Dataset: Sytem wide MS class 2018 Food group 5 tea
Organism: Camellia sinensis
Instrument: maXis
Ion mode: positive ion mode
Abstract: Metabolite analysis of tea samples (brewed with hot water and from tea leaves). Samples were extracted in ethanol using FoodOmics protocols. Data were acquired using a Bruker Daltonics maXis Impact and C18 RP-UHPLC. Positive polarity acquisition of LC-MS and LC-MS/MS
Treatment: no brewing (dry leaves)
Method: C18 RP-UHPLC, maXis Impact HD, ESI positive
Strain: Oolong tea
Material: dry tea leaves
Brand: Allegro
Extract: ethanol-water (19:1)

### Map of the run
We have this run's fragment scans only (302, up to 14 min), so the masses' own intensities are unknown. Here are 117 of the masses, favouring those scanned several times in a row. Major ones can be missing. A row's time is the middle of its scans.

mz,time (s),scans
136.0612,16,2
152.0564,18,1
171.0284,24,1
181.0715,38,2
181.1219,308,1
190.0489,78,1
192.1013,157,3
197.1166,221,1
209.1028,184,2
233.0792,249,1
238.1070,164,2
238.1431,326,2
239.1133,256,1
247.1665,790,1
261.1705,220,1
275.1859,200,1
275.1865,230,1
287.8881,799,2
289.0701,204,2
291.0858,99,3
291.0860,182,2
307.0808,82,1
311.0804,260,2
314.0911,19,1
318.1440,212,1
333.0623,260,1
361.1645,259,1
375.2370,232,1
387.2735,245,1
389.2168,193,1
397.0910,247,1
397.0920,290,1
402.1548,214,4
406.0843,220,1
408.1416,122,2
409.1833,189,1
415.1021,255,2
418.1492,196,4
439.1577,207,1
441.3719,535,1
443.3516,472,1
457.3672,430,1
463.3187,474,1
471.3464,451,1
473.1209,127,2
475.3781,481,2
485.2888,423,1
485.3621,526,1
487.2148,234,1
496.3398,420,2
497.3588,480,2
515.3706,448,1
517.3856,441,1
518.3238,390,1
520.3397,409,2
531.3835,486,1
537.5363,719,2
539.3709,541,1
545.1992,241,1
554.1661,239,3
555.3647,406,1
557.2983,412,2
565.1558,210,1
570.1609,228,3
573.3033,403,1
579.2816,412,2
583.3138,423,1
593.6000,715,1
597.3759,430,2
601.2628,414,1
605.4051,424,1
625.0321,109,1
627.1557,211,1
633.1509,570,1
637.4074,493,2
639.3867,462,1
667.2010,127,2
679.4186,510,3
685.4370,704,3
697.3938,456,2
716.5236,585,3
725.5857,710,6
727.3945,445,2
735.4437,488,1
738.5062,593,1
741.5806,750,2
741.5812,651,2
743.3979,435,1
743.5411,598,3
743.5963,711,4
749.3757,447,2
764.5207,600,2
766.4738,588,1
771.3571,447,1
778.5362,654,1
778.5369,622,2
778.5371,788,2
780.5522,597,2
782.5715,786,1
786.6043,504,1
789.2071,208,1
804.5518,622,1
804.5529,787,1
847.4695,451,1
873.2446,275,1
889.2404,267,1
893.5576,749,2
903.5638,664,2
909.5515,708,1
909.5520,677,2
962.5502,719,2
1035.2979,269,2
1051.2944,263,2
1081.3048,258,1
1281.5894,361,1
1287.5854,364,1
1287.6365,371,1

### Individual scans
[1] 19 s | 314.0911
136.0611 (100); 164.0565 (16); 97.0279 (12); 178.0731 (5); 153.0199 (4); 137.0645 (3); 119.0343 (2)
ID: [M+H]+, C11H15N5O4S, CS(=O)CC1OC(n2cnc3c(N)ncnc32)C(O)C1O, 5'-Deoxy-5'-(methylsulfinyl)adenosine [level 2]. Compound class: 5'-deoxyribonucleosides.
Annotated peaks: 97.0279 C5H5O2+; 136.0611 C5H6N5+ protonated adenine; 164.0565 C6H6N5O+

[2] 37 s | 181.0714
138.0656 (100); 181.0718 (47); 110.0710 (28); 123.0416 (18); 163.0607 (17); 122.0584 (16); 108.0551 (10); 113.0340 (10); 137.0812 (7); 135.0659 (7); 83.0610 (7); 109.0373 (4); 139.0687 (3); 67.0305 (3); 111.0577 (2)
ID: Putatively Theobromine (C7H8N4O2, [M+H]+): [nH]1c(=O)c2c(ncn2C)n(C)c1=O. Compound class: Organoheterocyclic compounds > Imidazopyrimidines.
Annotated peaks: 83.0610 C4H7N2+ (loss of C3H2N2O2); 108.0551 C5H6N3+ (loss of C2H3NO2); 110.0710 C5H8N3+ (loss of C2HNO2); 113.0340 C4H5N2O2+ (loss of C3H4N2); 122.0584 C5H6N4+•; 123.0416 C5H5N3O+•; 135.0659 C6H7N4+ (loss of CH2O2); 137.0812 C6H9N4+ (loss of CO2); 138.0656 C6H8N3O+ (loss of HNCO); 163.0607 C7H7N4O+ (loss of H2O); 181.0718 precursor

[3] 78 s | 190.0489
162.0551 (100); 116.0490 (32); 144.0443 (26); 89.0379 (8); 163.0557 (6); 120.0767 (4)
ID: [M+H]+ of C10H7NO3, probably Kynurenic acid, O=C(O)c1cc(=O)c2ccccc2[nH]1. Confidence 0.79. Class: Quinolines and derivatives.
Annotated peaks: 89.0379 C7H5+; 116.0490 C8H6N+ (loss of C2H2O3); 144.0443 C9H6NO+ (loss of CH2O2); 162.0551 C9H8NO2+ (loss of CO)
Possible structures for C10H7NO3 [M+H]+ (probability): Kynurenic acid, O=C(O)c1cc(=O)c2ccccc2[nH]1: 0.79; 8-hydroxy-2-quinolinecarboxylic acid, O=C(O)c1ccc2cccc(O)c2n1: 0.05; something else: 0.16

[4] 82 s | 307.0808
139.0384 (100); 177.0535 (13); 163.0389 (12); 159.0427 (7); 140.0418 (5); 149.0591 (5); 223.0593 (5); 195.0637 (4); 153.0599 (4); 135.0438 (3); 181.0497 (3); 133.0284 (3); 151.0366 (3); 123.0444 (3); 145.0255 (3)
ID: Epigallocatechin, C15H14O7, [M+H]+, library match (level 2). SMILES Oc1cc(O)c2c(c1)OC(c1cc(O)c(O)c(O)c1)C(O)C2. Class: Phenylpropanoids and polyketides / Flavonoids.
Annotated peaks: 123.0444 C7H7O2+; 133.0284 C8H5O2+; 135.0438 C8H7O2+; 139.0384 C7H7O3+; 149.0591 C9H9O2+; 159.0427 C10H7O2+; 163.0389 C9H7O3+; 177.0535 C10H9O3+; 181.0497 C9H9O4+; 195.0637 C10H11O4+; 223.0593 C11H11O5+ (loss of C4H4O2)

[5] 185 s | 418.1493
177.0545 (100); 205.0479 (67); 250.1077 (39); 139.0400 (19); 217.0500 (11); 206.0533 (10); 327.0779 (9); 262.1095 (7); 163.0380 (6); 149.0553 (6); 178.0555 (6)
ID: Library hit: N-ethyl-2-pyrrolidinone substituted flavan-3-ols (three hydroxy groups on B-ring); C21H23NO8; [M+H]+; CCN1C(=O)CCC1c1c(O)cc(O)c2c1OC(c1cc(O)c(O)c(O)c1)C(O)C2. Compound class: Phenylpropanoids and polyketides / Flavonoids.
Annotated peaks: 163.0380 C9H7O3+; 177.0545 C10H9O3+; 205.0479 C11H9O4+; 217.0500 C12H9O4+; 250.1077 C13H16NO4+

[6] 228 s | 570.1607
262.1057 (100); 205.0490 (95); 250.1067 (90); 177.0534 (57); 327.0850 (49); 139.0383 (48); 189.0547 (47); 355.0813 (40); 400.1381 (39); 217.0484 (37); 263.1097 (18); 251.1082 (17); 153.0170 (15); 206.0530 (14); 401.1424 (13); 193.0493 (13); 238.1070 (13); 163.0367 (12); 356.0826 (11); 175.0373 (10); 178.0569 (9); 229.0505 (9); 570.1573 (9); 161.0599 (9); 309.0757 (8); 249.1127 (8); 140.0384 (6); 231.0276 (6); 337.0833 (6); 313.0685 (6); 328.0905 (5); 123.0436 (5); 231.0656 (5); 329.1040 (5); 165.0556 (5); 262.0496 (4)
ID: Level 2: Purines V-VIII gallate | C28H27NO12 | [M+H]+ | CCN1C(=O)CCC1c1c(O)cc(O)c2c1OC(c1cc(O)c(O)c(O)c1)C(OC(=O)c1cc(O)c(O)c(O)c1)C2.
Annotated peaks: 139.0383 C7H7O3+; 153.0170 C7H5O4+; 161.0599 C10H9O2+; 175.0373 C10H7O3+; 177.0534 C10H9O3+; 189.0547 C11H9O3+; 193.0493 C10H9O4+; 205.0490 C11H9O4+; 217.0484 C12H9O4+; 238.1070 C12H16NO4+; 250.1067 C13H16NO4+; 262.1057 C14H16NO4+; 309.0757 C18H13O5+; 313.0685 C17H13O6+; 327.0850 C18H15O6+; 355.0813 C19H15O7+; 400.1381 C21H22NO7+; 570.1573 precursor

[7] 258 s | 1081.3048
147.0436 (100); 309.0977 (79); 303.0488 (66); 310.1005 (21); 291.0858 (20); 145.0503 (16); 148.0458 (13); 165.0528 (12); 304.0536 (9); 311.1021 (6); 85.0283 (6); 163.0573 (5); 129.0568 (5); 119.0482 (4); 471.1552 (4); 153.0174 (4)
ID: Tentatively CC1OC(OCC2OC(Oc3c(-c4ccc(O)c(O)c4)oc4cc(O)cc(O)c4c3=O)C(OC(=O)C=Cc3ccc(O)cc3)C(OC3OC(CO)C(O)C(O)C3O)C2O)C(O)C(OC2OC(CO)C(O)C(O)C2O)C1O or a related isomer (C48H56O28, [M+H]+). Confidence 0.53. Class: Flavonoids.
Annotated peaks: 85.0283 C4H5O2+; 119.0482 C8H7O+; 147.0436 C9H7O2+; 291.0858 C15H15O6+; 303.0488 C15H11O7+; 309.0977 C15H17O7+
Possible structures for C48H56O28 [M+H]+ (probability): CC1OC(OCC2OC(Oc3c(-c4ccc(O)c(O)c4)oc4cc(O)cc(O)c4c3=O)C(OC(=O)C=Cc3ccc(O)cc3)C(OC3OC(CO)C(O)C(O)C3O)C2O)C(O)C(OC2OC(CO)C(O)C(O)C2O)C1O: 0.11; something else: 0.89

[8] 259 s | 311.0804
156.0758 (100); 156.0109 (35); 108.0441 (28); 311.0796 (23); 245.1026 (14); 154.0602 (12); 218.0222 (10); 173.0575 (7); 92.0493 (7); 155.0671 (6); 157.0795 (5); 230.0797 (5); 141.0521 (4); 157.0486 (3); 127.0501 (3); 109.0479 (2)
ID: [M+H]+ of C12H14N4O4S, probably Sulfadimethoxine, COc1cc(NS(=O)(=O)c2ccc(N)cc2)nc(OC)n1. Confidence 0.79. Class: Benzene and substituted derivatives.
Annotated peaks: 92.0493 C6H6N+; 108.0441 C6H6NO+; 154.0602 C6H8N3O2+; 156.0109 C6H6NO2S+; 156.0758 C6H10N3O2+; 218.0222 C6H8N3O4S+ (loss of C6H7N); 245.1026 C12H13N4O2+ (loss of H2O2S); 311.0796 precursor
Possible structures for C12H14N4O4S [M+H]+ (probability): Sulfadimethoxine, COc1cc(NS(=O)(=O)c2ccc(N)cc2)nc(OC)n1: 0.79; sulphamoprine, COc1cc(OC)nc(NS(=O)(=O)c2ccc(N)cc2)n1: 0.09; Sulfadoxine, COc1ncnc(NS(=O)(=O)c2ccc(N)cc2)c1OC: 0.05; something else: 0.07

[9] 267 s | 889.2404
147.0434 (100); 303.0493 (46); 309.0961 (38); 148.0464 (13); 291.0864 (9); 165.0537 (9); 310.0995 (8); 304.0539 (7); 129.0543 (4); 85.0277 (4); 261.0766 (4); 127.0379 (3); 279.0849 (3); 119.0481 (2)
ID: C41H44O22, seen as [M+H]+. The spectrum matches camelliquercetiside C, CC1OC(OCC2OC(Oc3c(-c4ccc(O)c(O)c4)oc4cc(O)cc(O)c4c3=O)C(OC(=O)C=Cc3ccc(O)cc3)C(OC3OCC(O)C(O)C3O)C2O)C(O)C(O)C1O (MSI level 2). Stereochemistry is not determined. (Phenylpropanoids and polyketides / Flavonoids).
Annotated peaks: 119.0481 C8H7O+; 127.0379 C6H7O3+; 129.0543 C6H9O3+; 147.0434 C9H7O2+; 165.0537 C9H9O3+; 279.0849 C14H15O6+; 291.0864 C15H15O6+; 303.0493 C15H11O7+; 309.0961 C15H17O7+

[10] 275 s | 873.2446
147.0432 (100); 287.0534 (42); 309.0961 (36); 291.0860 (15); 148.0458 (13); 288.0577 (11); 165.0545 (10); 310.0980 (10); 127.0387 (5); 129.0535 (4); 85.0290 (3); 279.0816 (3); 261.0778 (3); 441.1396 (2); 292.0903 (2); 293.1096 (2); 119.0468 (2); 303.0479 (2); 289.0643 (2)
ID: Neutral formula C41H44O21 ([M+H]+); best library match camellikaempferoside A, SMILES CC1OC(OCC2OC(Oc3c(-c4ccc(O)cc4)oc4cc(O)cc(O)c4c3=O)C(OC(=O)C=Cc3ccc(O)cc3)C(OC3OCC(O)C(O)C3O)C2O)C(O)C(O)C1O. Isomers are not excluded. Belongs to Flavonoids.
Annotated peaks: 127.0387 C6H7O3+; 129.0535 C6H9O3+; 147.0432 C9H7O2+; 165.0545 C9H9O3+; 287.0534 C15H11O6+; 291.0860 C15H15O6+; 309.0961 C15H17O7+; 441.1396 C20H25O11+

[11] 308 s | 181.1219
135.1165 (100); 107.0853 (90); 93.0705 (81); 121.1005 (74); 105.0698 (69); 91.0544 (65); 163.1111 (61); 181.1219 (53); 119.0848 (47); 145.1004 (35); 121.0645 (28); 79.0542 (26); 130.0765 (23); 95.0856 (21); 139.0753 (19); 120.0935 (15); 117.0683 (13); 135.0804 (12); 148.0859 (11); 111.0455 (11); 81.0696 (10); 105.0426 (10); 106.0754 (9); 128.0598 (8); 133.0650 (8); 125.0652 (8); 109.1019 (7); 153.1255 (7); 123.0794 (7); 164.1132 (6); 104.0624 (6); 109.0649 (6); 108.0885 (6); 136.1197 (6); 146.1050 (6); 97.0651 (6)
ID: Formula C11H16O2, ion [M+H]+. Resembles Dihydroactinidiolide (CC1(C)CCCC2(C)OC(=O)C=C12) but not peak for peak; possibly an isomer. Compound class: Organoheterocyclic compounds > Benzofurans.
Annotated peaks: 79.0542 C6H7+; 81.0696 C6H9+; 91.0544 C7H7+ (loss of C4H10O2); 93.0705 C7H9+ (loss of C4H8O2); 95.0856 C7H11+ (loss of C4H6O2); 97.0651 C6H9O+ (loss of C5H8O); 105.0698 C8H9+ (loss of C3H8O2); 107.0853 C8H11+ (loss of C3H6O2); 109.0649 C7H9O+ (loss of C4H8O); 119.0848 C9H11+ (loss of C2H6O2); 120.0935 C9H12+•; 121.0645 C8H9O+ (loss of C3H8O); 121.1005 C9H13+ (loss of C2H4O2); 123.0794 C8H11O+ (loss of C3H6O); 130.0765 C10H10+•; 135.1165 C10H15+ (loss of CH2O2); 139.0753 C8H11O2+ (loss of C3H6); 145.1004 C11H13+ (loss of 2 H2O); 163.1111 C11H15O+ (loss of H2O); 181.1219 precursor

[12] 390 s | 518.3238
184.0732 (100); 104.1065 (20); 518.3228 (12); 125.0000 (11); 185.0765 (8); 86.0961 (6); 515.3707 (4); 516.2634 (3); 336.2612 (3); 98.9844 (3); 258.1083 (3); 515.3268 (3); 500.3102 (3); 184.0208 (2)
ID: Fragments are those of a lysophosphatidylcholine. Mass fits LPC 18:3, C26H48NO7P, as [M+H]+.
Annotated peaks: 86.0961 C5H12N+; 104.1065 C5H14NO+; 125.0000 C2H6O4P+; 184.0732 C5H15NO4P+; 518.3228 precursor

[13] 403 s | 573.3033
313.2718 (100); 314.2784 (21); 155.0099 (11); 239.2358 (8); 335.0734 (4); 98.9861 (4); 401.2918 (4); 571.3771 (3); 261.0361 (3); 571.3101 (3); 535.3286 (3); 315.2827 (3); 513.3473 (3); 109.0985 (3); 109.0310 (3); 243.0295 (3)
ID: Likely the lipid LPI 16:0 (C25H49O12P, [M+H]+). Confidence 0.89.
Annotated peaks: 155.0099 C3H8O5P+; 239.2358 C16H31O+; 313.2718 C19H37O3+; 335.0734 C9H20O11P+

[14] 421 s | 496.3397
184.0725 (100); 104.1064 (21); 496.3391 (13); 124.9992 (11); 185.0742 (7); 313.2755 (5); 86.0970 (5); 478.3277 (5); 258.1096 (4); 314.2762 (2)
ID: Level 3: LPC 16:0 | C24H50NO7P | [M+H]+.
Annotated peaks: 86.0970 C5H12N+; 104.1064 C5H14NO+; 124.9992 C2H6O4P+; 184.0725 C5H15NO4P+; 258.1096 C8H21NO6P+; 478.3277 C24H49NO6P+ (loss of H2O); 496.3391 precursor

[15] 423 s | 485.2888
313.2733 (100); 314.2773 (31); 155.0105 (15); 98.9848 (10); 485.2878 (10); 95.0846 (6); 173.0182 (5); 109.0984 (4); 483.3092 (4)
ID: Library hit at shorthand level: LPG 16:0 | C22H45O9P | [M+H]+. The spectrum gives chain length, not branching or attachment site. (lysophosphatidylglycerol).
Annotated peaks: 155.0105 C3H8O5P+; 313.2733 C19H37O3+; 485.2878 precursor

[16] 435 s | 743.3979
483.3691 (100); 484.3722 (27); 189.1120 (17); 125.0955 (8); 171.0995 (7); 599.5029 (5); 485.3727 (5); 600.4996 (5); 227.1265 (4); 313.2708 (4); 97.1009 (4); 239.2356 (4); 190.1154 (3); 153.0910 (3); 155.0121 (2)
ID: A weak lead: PI 25:1;O2, C34H63O15P, [M+H]+. Confidence 0.67.
Annotated peaks: 125.0955 C8H13O+; 189.1120 C9H17O4+; 227.1265 C12H19O4+; 313.2708 C19H37O3+; 483.3691 C28H51O6+

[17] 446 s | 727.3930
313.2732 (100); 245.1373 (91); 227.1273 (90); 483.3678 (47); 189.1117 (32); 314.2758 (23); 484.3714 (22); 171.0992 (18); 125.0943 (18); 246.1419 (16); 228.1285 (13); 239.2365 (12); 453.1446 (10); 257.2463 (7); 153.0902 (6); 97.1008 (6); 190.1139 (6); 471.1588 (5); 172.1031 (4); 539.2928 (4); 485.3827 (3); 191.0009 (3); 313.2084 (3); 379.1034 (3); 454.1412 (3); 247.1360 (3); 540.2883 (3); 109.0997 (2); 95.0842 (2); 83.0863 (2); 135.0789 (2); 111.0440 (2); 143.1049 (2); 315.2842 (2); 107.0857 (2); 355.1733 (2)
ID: A weak lead: SQDG 25:1;O2, C34H62O14S, [M+H]+. Confidence 0.53.
Annotated peaks: 97.1008 C7H13+; 153.0902 C9H13O2+; 189.1117 C9H17O4+; 227.1273 C12H19O4+; 239.2365 C16H31O+; 245.1373 C12H21O5+; 257.2463 C16H33O2+; 313.2732 C19H37O3+; 483.3678 C28H51O6+

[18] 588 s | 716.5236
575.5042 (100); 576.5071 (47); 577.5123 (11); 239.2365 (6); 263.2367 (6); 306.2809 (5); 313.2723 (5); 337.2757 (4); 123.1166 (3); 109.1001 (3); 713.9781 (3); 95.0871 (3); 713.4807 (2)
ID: PE 34:2, C39H74NO8P, [M+H]+; phosphatidylethanolamine by its class-specific fragments.
Annotated peaks: 239.2365 C16H31O+; 263.2367 C18H31O+; 313.2723 C19H37O3+; 575.5042 C37H67O4+

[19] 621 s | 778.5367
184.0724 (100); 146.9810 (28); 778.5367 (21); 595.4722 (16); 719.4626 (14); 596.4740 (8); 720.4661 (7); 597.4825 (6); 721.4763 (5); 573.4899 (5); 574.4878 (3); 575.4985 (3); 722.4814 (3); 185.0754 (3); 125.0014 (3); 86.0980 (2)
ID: Lipid PC 36:6 (C44H76NO8P, [M+H]+); chains and positions are not fixed. Confidence 0.99.
Annotated peaks: 184.0724 C5H15NO4P+; 595.4722 C39H63O4+; 719.4626 C41H68O8P+ (loss of C3H9N); 721.4763 C41H70O8P+ (loss of C3H7N); 778.5367 precursor

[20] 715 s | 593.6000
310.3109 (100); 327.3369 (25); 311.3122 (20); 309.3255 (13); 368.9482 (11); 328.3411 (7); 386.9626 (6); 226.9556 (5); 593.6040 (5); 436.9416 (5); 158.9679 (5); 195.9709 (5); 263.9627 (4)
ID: Tentatively CCCCCCCCCCCCCCCCCC(=O)NCCNC(=O)CCCCCCCCCCCCCCCCC or a related isomer (C38H76N2O2, [M+H]+). A better scan would help confirm this. Confidence 0.58.
Annotated peaks: 309.3255 C20H41N2+; 310.3109 C20H40NO+; 327.3369 C20H43N2O+

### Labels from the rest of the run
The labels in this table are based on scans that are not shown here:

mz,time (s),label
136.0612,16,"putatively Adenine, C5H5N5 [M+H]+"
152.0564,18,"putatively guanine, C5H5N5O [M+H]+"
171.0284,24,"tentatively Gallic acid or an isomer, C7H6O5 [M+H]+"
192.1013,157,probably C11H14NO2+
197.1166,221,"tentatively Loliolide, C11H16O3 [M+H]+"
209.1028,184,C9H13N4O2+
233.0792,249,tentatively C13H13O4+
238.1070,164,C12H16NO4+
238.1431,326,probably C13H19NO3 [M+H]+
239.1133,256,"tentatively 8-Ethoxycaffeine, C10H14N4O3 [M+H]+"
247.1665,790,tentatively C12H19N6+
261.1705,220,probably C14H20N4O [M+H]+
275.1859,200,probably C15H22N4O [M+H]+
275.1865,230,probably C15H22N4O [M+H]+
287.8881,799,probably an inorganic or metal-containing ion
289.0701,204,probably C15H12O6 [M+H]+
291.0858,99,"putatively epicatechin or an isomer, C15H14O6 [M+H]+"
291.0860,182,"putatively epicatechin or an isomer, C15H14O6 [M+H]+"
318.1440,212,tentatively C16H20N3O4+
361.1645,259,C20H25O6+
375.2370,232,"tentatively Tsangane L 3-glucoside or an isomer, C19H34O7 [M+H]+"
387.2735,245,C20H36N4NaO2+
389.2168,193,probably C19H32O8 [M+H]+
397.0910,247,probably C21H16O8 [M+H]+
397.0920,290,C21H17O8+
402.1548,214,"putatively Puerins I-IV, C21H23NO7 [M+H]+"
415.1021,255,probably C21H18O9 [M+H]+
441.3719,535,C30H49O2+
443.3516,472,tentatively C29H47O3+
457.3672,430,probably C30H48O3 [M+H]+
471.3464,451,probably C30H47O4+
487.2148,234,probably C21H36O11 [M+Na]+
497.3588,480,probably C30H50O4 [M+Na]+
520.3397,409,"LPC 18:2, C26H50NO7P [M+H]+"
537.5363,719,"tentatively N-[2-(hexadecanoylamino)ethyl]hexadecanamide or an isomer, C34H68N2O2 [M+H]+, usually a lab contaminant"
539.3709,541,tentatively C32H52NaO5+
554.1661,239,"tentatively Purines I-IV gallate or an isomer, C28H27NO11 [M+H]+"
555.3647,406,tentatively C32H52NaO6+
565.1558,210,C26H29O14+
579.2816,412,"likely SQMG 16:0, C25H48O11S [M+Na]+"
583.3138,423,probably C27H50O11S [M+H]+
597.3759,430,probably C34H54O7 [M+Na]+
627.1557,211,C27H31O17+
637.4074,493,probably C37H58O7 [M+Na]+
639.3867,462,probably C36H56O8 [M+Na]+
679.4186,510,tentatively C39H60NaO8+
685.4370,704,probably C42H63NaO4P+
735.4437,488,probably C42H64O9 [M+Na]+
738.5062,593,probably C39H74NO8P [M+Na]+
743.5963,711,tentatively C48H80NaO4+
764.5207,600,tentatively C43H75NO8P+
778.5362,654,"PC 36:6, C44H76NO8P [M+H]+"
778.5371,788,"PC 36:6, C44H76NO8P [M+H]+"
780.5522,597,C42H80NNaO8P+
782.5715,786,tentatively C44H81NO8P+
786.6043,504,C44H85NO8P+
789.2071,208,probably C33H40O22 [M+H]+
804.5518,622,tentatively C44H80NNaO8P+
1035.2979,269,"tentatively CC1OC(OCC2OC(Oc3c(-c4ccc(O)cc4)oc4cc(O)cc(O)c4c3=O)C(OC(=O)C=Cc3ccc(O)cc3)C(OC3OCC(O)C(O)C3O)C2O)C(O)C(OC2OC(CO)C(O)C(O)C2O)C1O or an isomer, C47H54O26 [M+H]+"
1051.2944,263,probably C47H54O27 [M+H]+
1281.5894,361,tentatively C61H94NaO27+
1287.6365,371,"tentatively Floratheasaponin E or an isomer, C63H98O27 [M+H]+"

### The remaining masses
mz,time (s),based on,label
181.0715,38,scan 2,"putatively Theobromine, C7H8N4O2 [M+H]+"
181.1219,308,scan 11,"tentatively Dihydroactinidiolide or an isomer, C11H16O2 [M+H]+"
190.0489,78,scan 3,"likely Kynurenic acid, C10H7NO3 [M+H]+"
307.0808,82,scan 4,"putatively Epigallocatechin, C15H14O7 [M+H]+"
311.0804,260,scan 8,"likely Sulfadimethoxine, C12H14N4O4S [M+H]+, often an added standard"
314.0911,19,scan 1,"putatively 5'-Deoxy-5'-(methylsulfinyl)adenosine, C11H15N5O4S [M+H]+"
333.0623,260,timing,"probably [M+Na]+ of the molecule that gives 311.0804 (likely Sulfadimethoxine), often an added standard"
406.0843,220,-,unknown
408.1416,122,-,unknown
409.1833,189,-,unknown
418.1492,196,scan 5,"putatively N-ethyl-2-pyrrolidinone substituted flavan-3-ols (three hydroxy groups on B-ring), C21H23NO8 [M+H]+"
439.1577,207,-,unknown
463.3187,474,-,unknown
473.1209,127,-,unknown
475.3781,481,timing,probably [M+H]+ of the molecule that gives 497.3588 (C30H50O4)
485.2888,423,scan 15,"putatively LPG 16:0, C22H45O9P [M+H]+"
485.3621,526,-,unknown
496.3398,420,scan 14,"LPC 16:0, C24H50NO7P [M+H]+"
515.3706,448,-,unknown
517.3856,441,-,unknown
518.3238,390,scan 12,"LPC 18:3, C26H48NO7P [M+H]+"
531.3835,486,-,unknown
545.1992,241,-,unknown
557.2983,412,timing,probably [M+H]+ of the molecule that gives 579.2816 (likely SQMG 16:0)
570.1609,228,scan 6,"putatively Purines V-VIII gallate, C28H27NO12 [M+H]+"
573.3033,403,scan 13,"likely LPI 16:0, C25H49O12P [M+H]+"
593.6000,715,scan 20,"tentatively CCCCCCCCCCCCCCCCCC(=O)NCCNC(=O)CCCCCCCCCCCCCCCCC or an isomer, C38H76N2O2 [M+H]+, usually a lab contaminant"
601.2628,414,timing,probably [M+2Na-H]+ of the molecule that gives 579.2816 (likely SQMG 16:0)
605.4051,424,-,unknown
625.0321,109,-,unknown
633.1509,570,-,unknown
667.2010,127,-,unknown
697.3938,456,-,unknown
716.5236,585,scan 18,"PE 34:2, C39H74NO8P [M+H]+"
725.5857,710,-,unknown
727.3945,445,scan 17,"tentatively SQDG 25:1;O2, C34H62O14S [M+H]+"
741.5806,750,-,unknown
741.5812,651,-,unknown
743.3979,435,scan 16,"tentatively PI 25:1;O2, C34H63O15P [M+H]+"
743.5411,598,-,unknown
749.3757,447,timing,probably [M+Na]+ of the molecule that gives 727.3945 (tentatively SQDG 25:1;O2)
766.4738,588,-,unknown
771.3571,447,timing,probably [M+2Na-H]+ of the molecule that gives 727.3945 (tentatively SQDG 25:1;O2)
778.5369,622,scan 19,"PC 36:6, C44H76NO8P [M+H]+"
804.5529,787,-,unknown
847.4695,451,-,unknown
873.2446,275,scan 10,"putatively camellikaempferoside A or an isomer, C41H44O21 [M+H]+"
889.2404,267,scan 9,"putatively camelliquercetiside C or an isomer, C41H44O22 [M+H]+"
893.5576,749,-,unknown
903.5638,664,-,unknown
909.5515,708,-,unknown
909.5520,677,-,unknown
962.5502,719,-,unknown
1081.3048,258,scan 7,"tentatively CC1OC(OCC2OC(Oc3c(-c4ccc(O)c(O)c4)oc4cc(O)cc(O)c4c3=O)C(OC(=O)C=Cc3ccc(O)cc3)C(OC3OC(CO)C(O)C(O)C3O)C2O)C(O)C(OC2OC(CO)C(O)C(O)C2O)C1O or an isomer, C48H56O28 [M+H]+"
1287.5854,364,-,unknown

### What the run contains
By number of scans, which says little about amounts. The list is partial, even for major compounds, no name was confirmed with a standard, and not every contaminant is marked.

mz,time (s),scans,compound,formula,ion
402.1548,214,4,putatively Puerins I-IV,C21H23NO7,[M+H]+
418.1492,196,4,putatively N-ethyl-2-pyrrolidinone substituted flavan-3-ols (three hydroxy groups on B-ring),C21H23NO8,[M+H]+
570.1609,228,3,putatively Purines V-VIII gallate,C28H27NO12,[M+H]+
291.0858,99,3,putatively epicatechin or an isomer,C15H14O6,[M+H]+
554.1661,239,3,tentatively Purines I-IV gallate or an isomer,C28H27NO11,[M+H]+
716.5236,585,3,PE 34:2,C39H74NO8P,[M+H]+
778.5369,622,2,PC 36:6,C44H76NO8P,[M+H]+
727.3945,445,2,tentatively SQDG 25:1;O2,C34H62O14S,[M+H]+
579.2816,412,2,likely SQMG 16:0,C25H48O11S,[M+Na]+
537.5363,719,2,"tentatively N-[2-(hexadecanoylamino)ethyl]hexadecanamide or an isomer, usually a lab contaminant",C34H68N2O2,[M+H]+
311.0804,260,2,"likely Sulfadimethoxine, often an added standard",C12H14N4O4S,[M+H]+
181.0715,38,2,putatively Theobromine,C7H8N4O2,[M+H]+
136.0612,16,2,putatively Adenine,C5H5N5,[M+H]+
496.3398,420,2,LPC 16:0,C24H50NO7P,[M+H]+
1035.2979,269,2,tentatively CC1OC(OCC2OC(Oc3c(-c4ccc(O)cc4)oc4cc(O)cc(O)c4c3=O)C(OC(=O)C=Cc3ccc(O)cc3)C(OC3OCC(O)C(O)C3O)C2O)C(O)C(OC2OC(CO)C(O)C(O)C2O)C1O or an isomer,C47H54O26,[M+H]+
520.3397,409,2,LPC 18:2,C26H50NO7P,[M+H]+
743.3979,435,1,tentatively PI 25:1;O2,C34H63O15P,[M+H]+
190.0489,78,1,likely Kynurenic acid,C10H7NO3,[M+H]+
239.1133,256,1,tentatively 8-Ethoxycaffeine,C10H14N4O3,[M+H]+
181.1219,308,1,tentatively Dihydroactinidiolide or an isomer,C11H16O2,[M+H]+
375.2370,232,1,tentatively Tsangane L 3-glucoside or an isomer,C19H34O7,[M+H]+
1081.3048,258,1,tentatively CC1OC(OCC2OC(Oc3c(-c4ccc(O)c(O)c4)oc4cc(O)cc(O)c4c3=O)C(OC(=O)C=Cc3ccc(O)cc3)C(OC3OC(CO)C(O)C(O)C3O)C2O)C(O)C(OC2OC(CO)C(O)C(O)C2O)C1O or an isomer,C48H56O28,[M+H]+
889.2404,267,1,putatively camelliquercetiside C or an isomer,C41H44O22,[M+H]+
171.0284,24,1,tentatively Gallic acid or an isomer,C7H6O5,[M+H]+
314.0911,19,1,putatively 5'-Deoxy-5'-(methylsulfinyl)adenosine,C11H15N5O4S,[M+H]+
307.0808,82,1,putatively Epigallocatechin,C15H14O7,[M+H]+
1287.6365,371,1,tentatively Floratheasaponin E or an isomer,C63H98O27,[M+H]+
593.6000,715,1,"tentatively CCCCCCCCCCCCCCCCCC(=O)NCCNC(=O)CCCCCCCCCCCCCCCCC or an isomer, usually a lab contaminant",C38H76N2O2,[M+H]+
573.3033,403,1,likely LPI 16:0,C25H49O12P,[M+H]+
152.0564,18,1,putatively guanine,C5H5N5O,[M+H]+
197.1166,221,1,tentatively Loliolide,C11H16O3,[M+H]+
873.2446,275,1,putatively camellikaempferoside A or an isomer,C41H44O21,[M+H]+
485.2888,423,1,putatively LPG 16:0,C22H45O9P,[M+H]+
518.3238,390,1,LPC 18:3,C26H48NO7P,[M+H]+